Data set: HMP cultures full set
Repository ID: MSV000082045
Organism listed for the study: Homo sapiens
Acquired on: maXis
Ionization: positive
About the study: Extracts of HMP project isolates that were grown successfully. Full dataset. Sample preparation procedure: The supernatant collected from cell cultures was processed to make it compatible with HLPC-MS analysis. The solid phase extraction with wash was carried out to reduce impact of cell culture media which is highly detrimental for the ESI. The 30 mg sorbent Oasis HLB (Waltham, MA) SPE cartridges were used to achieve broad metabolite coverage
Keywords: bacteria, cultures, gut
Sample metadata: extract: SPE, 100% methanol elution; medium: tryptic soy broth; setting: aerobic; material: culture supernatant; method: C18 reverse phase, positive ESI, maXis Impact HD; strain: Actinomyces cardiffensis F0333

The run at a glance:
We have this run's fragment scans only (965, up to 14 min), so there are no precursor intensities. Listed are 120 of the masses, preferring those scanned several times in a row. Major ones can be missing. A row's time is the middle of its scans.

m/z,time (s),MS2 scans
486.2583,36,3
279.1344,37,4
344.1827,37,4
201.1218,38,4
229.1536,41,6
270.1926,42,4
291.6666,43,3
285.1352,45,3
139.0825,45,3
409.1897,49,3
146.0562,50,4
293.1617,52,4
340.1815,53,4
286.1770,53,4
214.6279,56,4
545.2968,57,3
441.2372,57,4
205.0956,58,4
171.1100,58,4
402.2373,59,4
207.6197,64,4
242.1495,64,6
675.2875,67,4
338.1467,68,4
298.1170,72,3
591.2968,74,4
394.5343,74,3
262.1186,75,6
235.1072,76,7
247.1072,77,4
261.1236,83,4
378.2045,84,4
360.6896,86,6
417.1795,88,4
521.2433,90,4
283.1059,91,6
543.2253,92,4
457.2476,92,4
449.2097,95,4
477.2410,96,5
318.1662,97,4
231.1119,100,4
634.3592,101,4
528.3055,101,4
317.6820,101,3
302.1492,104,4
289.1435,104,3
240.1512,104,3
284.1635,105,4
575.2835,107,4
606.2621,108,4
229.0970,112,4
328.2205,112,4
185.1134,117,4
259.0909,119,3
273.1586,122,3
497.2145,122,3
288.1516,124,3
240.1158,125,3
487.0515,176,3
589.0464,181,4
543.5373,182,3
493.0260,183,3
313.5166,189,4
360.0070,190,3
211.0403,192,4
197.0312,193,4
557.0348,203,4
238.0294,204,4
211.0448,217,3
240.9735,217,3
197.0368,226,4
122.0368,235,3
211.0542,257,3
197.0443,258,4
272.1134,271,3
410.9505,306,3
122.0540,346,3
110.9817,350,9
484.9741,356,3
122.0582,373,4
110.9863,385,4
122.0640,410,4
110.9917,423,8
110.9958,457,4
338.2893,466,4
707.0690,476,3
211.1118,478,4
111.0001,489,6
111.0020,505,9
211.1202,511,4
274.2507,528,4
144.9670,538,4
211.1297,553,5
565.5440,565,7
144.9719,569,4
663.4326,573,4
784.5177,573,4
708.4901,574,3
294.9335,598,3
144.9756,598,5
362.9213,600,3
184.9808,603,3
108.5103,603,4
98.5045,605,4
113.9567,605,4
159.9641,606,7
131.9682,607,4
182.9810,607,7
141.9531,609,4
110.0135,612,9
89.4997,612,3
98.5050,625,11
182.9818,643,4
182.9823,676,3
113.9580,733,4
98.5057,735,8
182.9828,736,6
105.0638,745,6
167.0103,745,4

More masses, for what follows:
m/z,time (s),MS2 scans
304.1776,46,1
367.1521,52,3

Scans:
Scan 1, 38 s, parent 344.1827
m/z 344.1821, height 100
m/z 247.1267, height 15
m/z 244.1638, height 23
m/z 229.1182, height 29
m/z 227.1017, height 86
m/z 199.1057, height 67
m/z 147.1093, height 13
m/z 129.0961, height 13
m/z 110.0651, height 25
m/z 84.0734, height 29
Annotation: Ion C15H26N3O6+, likely [M+H]+ of C15H25N3O6; structure open.
Ranked candidates for C15H25N3O6 [M+H]+:
0.10 Pro-Glu-Val, CC(C)C(NC(=O)C(CCC(=O)O)NC(=O)C1CCCN1)C(=O)O
0.90 other
Annotated peaks:
199.1057 C9H15N2O3+ (loss of C6H11NO3)
227.1017 C10H15N2O4+ (loss of C5H11NO2)
229.1182 C10H17N2O4+ (loss of C5H9NO2)
244.1638 C11H22N3O3+ (loss of C4H4O3)
247.1267 C10H19N2O5+ (loss of C5H7NO)
344.1821 C15H26N3O6+ (precursor)

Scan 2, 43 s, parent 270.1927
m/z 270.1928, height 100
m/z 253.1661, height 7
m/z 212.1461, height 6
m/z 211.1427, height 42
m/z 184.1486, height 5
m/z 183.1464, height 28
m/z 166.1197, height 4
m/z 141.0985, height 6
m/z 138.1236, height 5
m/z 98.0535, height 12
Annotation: Ion C12H24N5O2+, likely [M+H]+ of C12H23N5O2; structure open. Likely class: Carboxylic acids and derivatives.
Ranked candidates for C12H23N5O2 [M+H]+:
0.16 cyclo(L-Leu-Arg), CC(C)CC1NC(=O)C(CCCNC(=N)N)NC1=O
0.84 other
Annotated peaks:
211.1427 C11H19N2O2+ (loss of CH5N3)
253.1661 C12H21N4O2+ (loss of NH3)
270.1928 C12H24N5O2+ (precursor)

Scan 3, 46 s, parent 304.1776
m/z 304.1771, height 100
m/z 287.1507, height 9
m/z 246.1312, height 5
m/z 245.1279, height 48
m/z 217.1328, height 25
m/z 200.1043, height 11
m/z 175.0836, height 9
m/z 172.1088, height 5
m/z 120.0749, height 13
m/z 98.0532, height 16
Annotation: Tentatively N=C(N)NCCCC1NC(=O)C(Cc2ccccc2)NC1=O or a related isomer (C15H21N5O2, [M+H]+). A better scan would help confirm this.
Annotated peaks:
172.1088 C7H14N3O2+ (loss of C8H8N2)
175.0836 C8H9N5+•
200.1043 C11H12N4+•
217.1328 C13H17N2O+ (loss of C2H5N3O)
245.1279 C14H17N2O2+ (loss of CH5N3)
287.1507 C15H19N4O2+ (loss of NH3)
304.1771 C15H22N5O2+ (precursor)

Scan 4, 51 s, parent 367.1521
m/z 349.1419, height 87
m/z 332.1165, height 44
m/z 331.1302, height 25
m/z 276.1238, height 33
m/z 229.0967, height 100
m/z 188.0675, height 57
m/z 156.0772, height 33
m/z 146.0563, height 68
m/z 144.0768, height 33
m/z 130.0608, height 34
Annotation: [M+H]+ of C17H22N2O7; probably 1-beta-D-Glucopyranosyl-L-tryptophan, NC(Cc1cn(C2OC(CO)C(O)C(O)C2O)c2ccccc12)C(=O)O or a near isomer.
Ranked candidates for C17H22N2O7 [M+H]+:
0.19 1-beta-D-Glucopyranosyl-L-tryptophan, NC(Cc1cn(C2OC(CO)C(O)C(O)C2O)c2ccccc12)C(=O)O
0.11 Tryptophan 2-C-mannoside, NC(Cc1c(C2OC(CO)C(O)C(O)C2O)[nH]c2ccccc12)C(=O)O
0.70 other
Annotated peaks:
229.0967 C13H13N2O2+ (loss of C4H10O5)
276.1238 C15H18NO4+ (loss of C2H5NO3)
331.1302 C17H19N2O5+ (loss of 2 H2O)

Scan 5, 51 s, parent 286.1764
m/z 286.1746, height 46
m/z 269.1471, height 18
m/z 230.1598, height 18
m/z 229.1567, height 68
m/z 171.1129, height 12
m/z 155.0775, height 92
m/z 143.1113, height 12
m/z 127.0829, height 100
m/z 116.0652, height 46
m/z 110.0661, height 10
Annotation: Ion C13H24N3O4+, likely [M+H]+ of C13H23N3O4; structure open.

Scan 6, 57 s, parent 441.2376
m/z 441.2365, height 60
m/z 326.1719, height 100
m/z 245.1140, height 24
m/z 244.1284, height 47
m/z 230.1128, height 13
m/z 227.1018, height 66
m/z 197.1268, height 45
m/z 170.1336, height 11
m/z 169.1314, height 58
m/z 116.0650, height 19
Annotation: Ion C20H33N4O7+, likely [M+H]+ of C20H32N4O7; structure open.
Ranked candidates for C20H32N4O7 [M+H]+:
0.14 CC(C)C(NC(=O)C1CCCN1)C(=O)NC(CCC(=O)O)C(=O)N1CCCC1C(=O)O (in silico)
0.86 other
Annotated peaks:
197.1268 C10H17N2O2+
227.1018 C10H15N2O4+
230.1128 C9H16N3O4+
244.1284 C10H18N3O4+ (loss of C10H15NO3)
245.1140 C10H17N2O5+ (loss of C10H16N2O2)
441.2365 C20H33N4O7+ (precursor)

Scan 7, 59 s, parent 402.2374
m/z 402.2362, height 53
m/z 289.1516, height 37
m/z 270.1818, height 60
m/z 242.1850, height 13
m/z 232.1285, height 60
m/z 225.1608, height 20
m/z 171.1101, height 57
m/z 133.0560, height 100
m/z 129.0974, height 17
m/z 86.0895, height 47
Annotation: Ion C17H32N5O6+, likely [M+H]+ of C17H31N5O6; structure open.
Annotated peaks:
225.1608 C12H21N2O2+ (loss of C5H11N3O4)
232.1285 C9H18N3O4+ (loss of C8H14N2O2)
242.1850 C12H24N3O2+ (loss of C5H8N2O4)
402.2362 C17H32N5O6+ (precursor)

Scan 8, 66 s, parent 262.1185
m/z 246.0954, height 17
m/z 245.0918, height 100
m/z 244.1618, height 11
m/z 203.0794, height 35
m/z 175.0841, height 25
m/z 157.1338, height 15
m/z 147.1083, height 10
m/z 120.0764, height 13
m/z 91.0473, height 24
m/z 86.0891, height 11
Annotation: Ion C13H16N3O3+, likely [M+H]+ of C13H15N3O3; structure open.
Annotated peaks:
120.0764 C3H10N3O2+ (loss of C10H6O)
203.0794 C11H11N2O2+ (loss of C2H5NO)
245.0918 C13H13N2O3+ (loss of NH3)

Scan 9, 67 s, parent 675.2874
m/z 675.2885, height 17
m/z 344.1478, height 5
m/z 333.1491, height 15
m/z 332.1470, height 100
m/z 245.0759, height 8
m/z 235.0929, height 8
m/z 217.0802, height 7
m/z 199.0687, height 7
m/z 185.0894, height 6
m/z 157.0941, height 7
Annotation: Ion C27H43N6O14+, likely [M+H]+ of C27H42N6O14; structure open. Likely class: Polypeptides.
Ranked candidates for C27H42N6O14 [M+H]+:
0.11 CC(C)C(NC(=O)C(CC(=O)O)NC(=O)C(N)CCC(=O)O)C(=O)N1CCCC1C(=O)NC(CO)C(=O)NC(CCC(=O)O)C(=O)O (in silico)
0.04 CC(C)C(NC(=O)C(CCC(=O)O)NC(=O)C(N)CC(=O)O)C(=O)N1CCCC1C(=O)NC(CO)C(=O)NC(CCC(=O)O)C(=O)O (in silico)
0.85 other
Annotated peaks:
217.0802 C8H13N2O5+
675.2885 C27H43N6O14+ (precursor)

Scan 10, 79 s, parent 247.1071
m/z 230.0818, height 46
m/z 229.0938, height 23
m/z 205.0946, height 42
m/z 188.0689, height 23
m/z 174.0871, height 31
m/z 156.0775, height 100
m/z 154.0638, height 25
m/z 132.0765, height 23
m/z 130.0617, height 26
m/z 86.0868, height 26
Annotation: Ion C13H15N2O3+, likely [M+H]+ of C13H14N2O3; structure open. A better scan would help confirm this.
Ranked candidates for C13H14N2O3 [M+H]+:
0.07 N-Acetyltryptophan, CC(=O)NC(Cc1c[nH]c2ccccc12)C(=O)O
0.07 NC1CCc2cccc3c2N(C1=O)C(C(=O)O)C3
0.86 other
Annotated peaks:
154.0638 C11H8N+ (loss of C2H7NO3)
188.0689 C11H10NO2+ (loss of C2H5NO)
230.0818 C13H12NO3+ (loss of NH3)

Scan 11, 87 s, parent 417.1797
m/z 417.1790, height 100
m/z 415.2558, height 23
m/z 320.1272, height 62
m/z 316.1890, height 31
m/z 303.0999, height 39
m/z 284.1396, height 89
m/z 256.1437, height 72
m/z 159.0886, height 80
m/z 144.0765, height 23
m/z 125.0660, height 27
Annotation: [M+H]+ of C20H24N4O6; probably O=C(O)CC(NC(=O)C(Cc1c[nH]c2ccccc12)NC(=O)C1CCCN1)C(=O)O or a near isomer.
Annotated peaks:
144.0765 C5H10N3O2+
256.1437 C15H18N3O+ (loss of C5H7NO5)
284.1396 C16H18N3O2+ (loss of C4H7NO4)
303.0999 C18H13N3O2+•
316.1890 C17H24N4O2+•
320.1272 C18H16N4O2+•
417.1790 C20H25N4O6+ (precursor)

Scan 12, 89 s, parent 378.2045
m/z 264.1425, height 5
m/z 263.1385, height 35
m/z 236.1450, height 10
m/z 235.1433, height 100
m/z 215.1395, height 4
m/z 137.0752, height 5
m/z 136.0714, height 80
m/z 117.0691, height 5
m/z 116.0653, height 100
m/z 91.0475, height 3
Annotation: Ion C19H28N3O5+, likely [M+H]+ of C19H27N3O5; structure open. Likely class: Carboxylic acids and derivatives.
Ranked candidates for C19H27N3O5 [M+H]+:
0.15 Tyr-Val-Pro, CC(C)C(NC(=O)C(N)Cc1ccc(O)cc1)C(=O)N1CCCC1C(=O)O
0.07 Val-Tyr-Pro, CC(C)C(N)C(=O)NC(Cc1ccc(O)cc1)C(=O)N1CCCC1C(=O)O
0.78 other
Annotated peaks:
136.0714 C3H10N3O3+
235.1433 C13H19N2O2+ (loss of C6H9NO3)
263.1385 C14H19N2O3+ (loss of C5H9NO2)

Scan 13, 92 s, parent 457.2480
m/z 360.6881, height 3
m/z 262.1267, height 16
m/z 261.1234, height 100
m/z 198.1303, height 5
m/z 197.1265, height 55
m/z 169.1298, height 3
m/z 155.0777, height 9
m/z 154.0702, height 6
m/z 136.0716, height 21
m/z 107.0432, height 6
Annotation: Tentatively Mabetailiamide, CC(C)C1NC(=O)C2CCCN2C(=O)C(Cc2ccc(O)cc2)NC(=O)C2CCCN2C1=O or a related isomer (C24H32N4O5, [M+H]+). Likely class: Carboxylic acids and derivatives.
Annotated peaks:
136.0716 C3H10N3O3+
154.0702 C4H12NO5+
197.1265 C10H17N2O2+
261.1234 C14H17N2O3+ (loss of C10H16N2O2)

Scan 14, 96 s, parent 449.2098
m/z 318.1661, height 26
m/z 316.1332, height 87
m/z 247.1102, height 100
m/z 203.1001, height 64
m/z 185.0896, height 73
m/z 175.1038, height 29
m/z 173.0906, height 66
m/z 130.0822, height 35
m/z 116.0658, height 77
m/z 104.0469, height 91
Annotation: [M+H]+ of C18H32N4O7S; probably CSCCC(NC(=O)C(NC(=O)C(N)C(C)O)C(C)O)C(=O)N1CCCC1C(=O)O or a near isomer. Likely class: Carboxylic acids and derivatives.
Annotated peaks:
173.0906 C7H13N2O3+
247.1102 C10H19N2O3S+
318.1661 C13H24N3O6+ (loss of C5H9NOS)

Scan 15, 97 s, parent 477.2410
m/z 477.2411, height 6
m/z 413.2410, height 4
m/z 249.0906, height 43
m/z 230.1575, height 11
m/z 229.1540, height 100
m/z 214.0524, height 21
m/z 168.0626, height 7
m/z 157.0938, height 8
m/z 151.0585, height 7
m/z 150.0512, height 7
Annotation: Ion C20H37N4O7S+, likely [M+H]+ of C20H36N4O7S; structure open.
Ranked candidates for C20H36N4O7S [M+H]+:
0.08 CCC(C)C(NC(=O)C1CCCN1C(=O)C(CCS(C)=O)NC(=O)C(N)C(C)O)C(=O)O (in silico)
0.03 CC(C)CC(NC(=O)C1CCCN1C(=O)C(CCS(C)=O)NC(=O)C(N)C(C)O)C(=O)O (in silico)
0.89 other
Annotated peaks:
150.0512 C3H8N3O4+
214.0524 C9H12NO3S+
229.1540 C11H21N2O3+
477.2411 C20H37N4O7S+ (precursor)

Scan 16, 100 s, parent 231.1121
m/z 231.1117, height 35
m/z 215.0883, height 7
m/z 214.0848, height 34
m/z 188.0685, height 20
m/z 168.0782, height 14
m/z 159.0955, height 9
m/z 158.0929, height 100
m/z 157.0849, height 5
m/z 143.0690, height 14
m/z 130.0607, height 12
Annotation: [M+H]+ of Tetrahydroharman-3-carboxylic acid (C13H14N2O2); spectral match. CC1NC(C(=O)O)Cc2c1[nH]c1ccccc21.
Annotated peaks:
214.0848 C13H12NO2+ (loss of NH3)
231.1117 C13H15N2O2+ (precursor)

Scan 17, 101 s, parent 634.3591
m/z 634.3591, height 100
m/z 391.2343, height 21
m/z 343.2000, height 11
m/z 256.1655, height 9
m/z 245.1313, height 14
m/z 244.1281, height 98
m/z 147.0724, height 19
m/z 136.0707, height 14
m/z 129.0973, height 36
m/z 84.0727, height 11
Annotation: Ion C30H48N7O8+, likely [M+H]+ of C30H47N7O8; structure open. Likely class: Carboxylic acids and derivatives.
Ranked candidates for C30H47N7O8 [M+H]+:
0.21 CC(C)C(NC(=O)C(CCCCN)NC(=O)C(N)Cc1ccc(O)cc1)C(=O)N1CCCC1C(=O)NC(CCC(N)=O)C(=O)O (in silico)
0.04 CC(C)C(NC(=O)C(Cc1ccc(O)cc1)NC(=O)C(N)CCCCN)C(=O)N1CCCC1C(=O)NC(CCC(N)=O)C(=O)O (in silico)
0.75 other
Annotated peaks:
136.0707 C3H10N3O3+
256.1655 C12H22N3O3+
343.2000 C20H27N2O3+
634.3591 C30H48N7O8+ (precursor)

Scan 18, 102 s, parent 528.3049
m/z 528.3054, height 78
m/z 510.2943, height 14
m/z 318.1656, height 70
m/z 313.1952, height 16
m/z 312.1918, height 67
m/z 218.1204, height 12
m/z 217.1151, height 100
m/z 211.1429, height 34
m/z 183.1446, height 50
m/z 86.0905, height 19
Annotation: Ion C24H42N5O8+, likely [M+H]+ of C24H41N5O8; structure open.
Ranked candidates for C24H41N5O8 [M+H]+:
0.08 CCC(C)C(NC(=O)C1CCCN1)C(=O)NC(C(=O)N1CCCC1C(=O)NC(C(=O)O)C(C)O)C(C)O (in silico)
0.05 CC(C)CC(NC(=O)C1CCCN1)C(=O)NC(C(=O)N1CCCC1C(=O)NC(C(=O)O)C(C)O)C(C)O (in silico)
0.87 other
Annotated peaks:
211.1429 C11H19N2O2+
312.1918 C15H26N3O4+
318.1656 C13H24N3O6+
510.2943 C24H40N5O7+ (loss of H2O)
528.3054 C24H42N5O8+ (precursor)

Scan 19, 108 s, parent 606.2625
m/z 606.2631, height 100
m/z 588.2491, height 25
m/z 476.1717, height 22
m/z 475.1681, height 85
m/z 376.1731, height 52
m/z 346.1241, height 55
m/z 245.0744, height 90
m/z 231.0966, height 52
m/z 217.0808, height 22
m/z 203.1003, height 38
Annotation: Ion C24H40N5O13+, likely [M+H]+ of C24H39N5O13; structure open.
Annotated peaks:
217.0808 C8H13N2O5+
231.0966 C9H15N2O5+
346.1241 C13H20N3O8+
588.2491 C24H38N5O12+ (loss of H2O)
606.2631 C24H40N5O13+ (precursor)

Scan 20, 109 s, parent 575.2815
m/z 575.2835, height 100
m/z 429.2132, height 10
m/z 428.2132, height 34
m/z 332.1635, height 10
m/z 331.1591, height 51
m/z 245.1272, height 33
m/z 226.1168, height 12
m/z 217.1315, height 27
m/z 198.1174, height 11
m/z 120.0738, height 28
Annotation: [M+H]+ of C27H38N6O8; probably NC(=O)CCC(NC(=O)C1CCCN1C(=O)C1CCCN1C(=O)C(N)Cc1ccccc1)C(=O)NC(CO)C(=O)O or a near isomer. Likely class: Polypeptides.
Annotated peaks:
226.1168 C10H16N3O3+
245.1272 C14H17N2O2+
331.1591 C13H23N4O6+
428.2132 C18H30N5O7+ (loss of C9H9NO)
429.2132 C22H29N4O5+ (loss of C5H10N2O3)
575.2835 C27H39N6O8+ (precursor)

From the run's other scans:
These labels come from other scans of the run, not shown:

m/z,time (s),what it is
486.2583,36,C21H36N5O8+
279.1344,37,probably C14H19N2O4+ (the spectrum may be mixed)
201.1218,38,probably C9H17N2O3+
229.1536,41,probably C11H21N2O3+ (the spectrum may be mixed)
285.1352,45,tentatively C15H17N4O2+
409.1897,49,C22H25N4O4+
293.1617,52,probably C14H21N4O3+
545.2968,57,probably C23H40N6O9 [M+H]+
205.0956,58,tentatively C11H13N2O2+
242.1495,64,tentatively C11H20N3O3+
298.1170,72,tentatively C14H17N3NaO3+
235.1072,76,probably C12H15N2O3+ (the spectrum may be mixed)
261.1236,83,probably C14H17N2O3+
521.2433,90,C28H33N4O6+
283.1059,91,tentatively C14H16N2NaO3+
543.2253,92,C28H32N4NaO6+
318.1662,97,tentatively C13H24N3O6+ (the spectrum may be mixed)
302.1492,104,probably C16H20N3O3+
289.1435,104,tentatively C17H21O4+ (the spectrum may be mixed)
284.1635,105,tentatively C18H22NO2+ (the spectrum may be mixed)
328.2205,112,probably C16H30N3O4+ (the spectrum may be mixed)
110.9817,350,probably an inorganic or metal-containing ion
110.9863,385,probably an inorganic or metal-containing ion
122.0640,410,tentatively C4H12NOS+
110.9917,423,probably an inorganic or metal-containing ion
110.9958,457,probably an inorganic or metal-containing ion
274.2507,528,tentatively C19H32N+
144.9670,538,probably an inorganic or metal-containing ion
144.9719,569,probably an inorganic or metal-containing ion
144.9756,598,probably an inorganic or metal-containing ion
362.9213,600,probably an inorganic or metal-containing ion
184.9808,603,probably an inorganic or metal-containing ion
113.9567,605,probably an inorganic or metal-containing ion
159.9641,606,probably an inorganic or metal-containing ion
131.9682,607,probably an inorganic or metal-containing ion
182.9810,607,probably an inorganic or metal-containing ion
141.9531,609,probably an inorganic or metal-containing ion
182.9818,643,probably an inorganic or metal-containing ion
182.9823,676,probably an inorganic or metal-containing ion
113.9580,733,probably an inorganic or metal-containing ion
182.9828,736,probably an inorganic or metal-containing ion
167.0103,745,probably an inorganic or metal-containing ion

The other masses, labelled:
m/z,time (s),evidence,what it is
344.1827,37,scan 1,probably C15H25N3O6 [M+H]+
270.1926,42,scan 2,probably C12H23N5O2 [M+H]+
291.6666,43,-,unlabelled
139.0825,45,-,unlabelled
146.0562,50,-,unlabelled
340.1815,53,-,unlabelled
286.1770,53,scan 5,probably C13H23N3O4 [M+H]+
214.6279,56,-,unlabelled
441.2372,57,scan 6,probably C20H32N4O7 [M+H]+
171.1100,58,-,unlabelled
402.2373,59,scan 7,probably C17H31N5O6 [M+H]+
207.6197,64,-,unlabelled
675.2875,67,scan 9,probably C27H42N6O14 [M+H]+
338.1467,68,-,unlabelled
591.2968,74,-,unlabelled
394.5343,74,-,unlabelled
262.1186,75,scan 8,probably C13H15N3O3 [M+H]+
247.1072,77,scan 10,probably C13H14N2O3 [M+H]+
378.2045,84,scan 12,probably C19H27N3O5 [M+H]+
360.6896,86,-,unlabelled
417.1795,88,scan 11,"likely O=C(O)CC(NC(=O)C(Cc1c[nH]c2ccccc12)NC(=O)C1CCCN1)C(=O)O or an isomer, C20H24N4O6 [M+H]+"
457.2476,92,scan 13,"tentatively Mabetailiamide or an isomer, C24H32N4O5 [M+H]+"
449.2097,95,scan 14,"likely CSCCC(NC(=O)C(NC(=O)C(N)C(C)O)C(C)O)C(=O)N1CCCC1C(=O)O or an isomer, C18H32N4O7S [M+H]+"
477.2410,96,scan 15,probably C20H36N4O7S [M+H]+
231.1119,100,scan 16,"putatively Tetrahydroharman-3-carboxylic acid, C13H14N2O2 [M+H]+"
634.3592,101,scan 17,probably C30H47N7O8 [M+H]+
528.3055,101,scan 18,probably C24H41N5O8 [M+H]+
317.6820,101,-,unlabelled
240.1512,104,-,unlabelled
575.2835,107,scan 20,"likely NC(=O)CCC(NC(=O)C1CCCN1C(=O)C1CCCN1C(=O)C(N)Cc1ccccc1)C(=O)NC(CO)C(=O)O or an isomer, C27H38N6O8 [M+H]+"
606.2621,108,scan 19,probably C24H39N5O13 [M+H]+
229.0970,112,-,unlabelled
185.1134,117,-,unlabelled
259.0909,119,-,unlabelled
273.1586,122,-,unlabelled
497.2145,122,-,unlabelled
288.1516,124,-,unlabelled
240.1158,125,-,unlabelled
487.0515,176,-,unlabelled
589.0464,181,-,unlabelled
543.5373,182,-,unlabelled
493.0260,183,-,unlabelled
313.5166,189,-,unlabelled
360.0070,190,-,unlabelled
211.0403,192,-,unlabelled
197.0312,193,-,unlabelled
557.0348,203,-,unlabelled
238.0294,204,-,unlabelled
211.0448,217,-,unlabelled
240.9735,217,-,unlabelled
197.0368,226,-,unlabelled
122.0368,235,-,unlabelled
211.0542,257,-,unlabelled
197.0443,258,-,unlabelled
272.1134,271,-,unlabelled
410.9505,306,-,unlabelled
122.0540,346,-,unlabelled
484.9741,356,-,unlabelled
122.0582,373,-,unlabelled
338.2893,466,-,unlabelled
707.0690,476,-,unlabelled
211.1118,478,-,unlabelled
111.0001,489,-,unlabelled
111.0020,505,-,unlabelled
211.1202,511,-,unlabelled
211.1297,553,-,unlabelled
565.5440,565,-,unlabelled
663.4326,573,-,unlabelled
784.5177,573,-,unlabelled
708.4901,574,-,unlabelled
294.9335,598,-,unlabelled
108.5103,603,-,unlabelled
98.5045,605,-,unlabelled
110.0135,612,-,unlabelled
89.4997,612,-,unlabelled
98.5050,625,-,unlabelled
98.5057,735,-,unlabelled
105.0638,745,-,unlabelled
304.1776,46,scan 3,"tentatively N=C(N)NCCCC1NC(=O)C(Cc2ccccc2)NC1=O or an isomer, C15H21N5O2 [M+H]+"
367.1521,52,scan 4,"likely 1-beta-D-Glucopyranosyl-L-tryptophan or an isomer, C17H22N2O7 [M+H]+"

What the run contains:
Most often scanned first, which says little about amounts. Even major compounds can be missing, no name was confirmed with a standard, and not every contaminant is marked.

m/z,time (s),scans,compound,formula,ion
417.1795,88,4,likely O=C(O)CC(NC(=O)C(Cc1c[nH]c2ccccc12)NC(=O)C1CCCN1)C(=O)O or an isomer,C20H24N4O6,[M+H]+
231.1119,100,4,putatively Tetrahydroharman-3-carboxylic acid,C13H14N2O2,[M+H]+
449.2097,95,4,likely CSCCC(NC(=O)C(NC(=O)C(N)C(C)O)C(C)O)C(=O)N1CCCC1C(=O)O or an isomer,C18H32N4O7S,[M+H]+
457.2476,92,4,tentatively Mabetailiamide or an isomer,C24H32N4O5,[M+H]+
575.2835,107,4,likely NC(=O)CCC(NC(=O)C1CCCN1C(=O)C1CCCN1C(=O)C(N)Cc1ccccc1)C(=O)NC(CO)C(=O)O or an isomer,C27H38N6O8,[M+H]+
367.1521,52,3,likely 1-beta-D-Glucopyranosyl-L-tryptophan or an isomer,C17H22N2O7,[M+H]+
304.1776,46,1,tentatively N=C(N)NCCCC1NC(=O)C(Cc2ccccc2)NC1=O or an isomer,C15H21N5O2,[M+H]+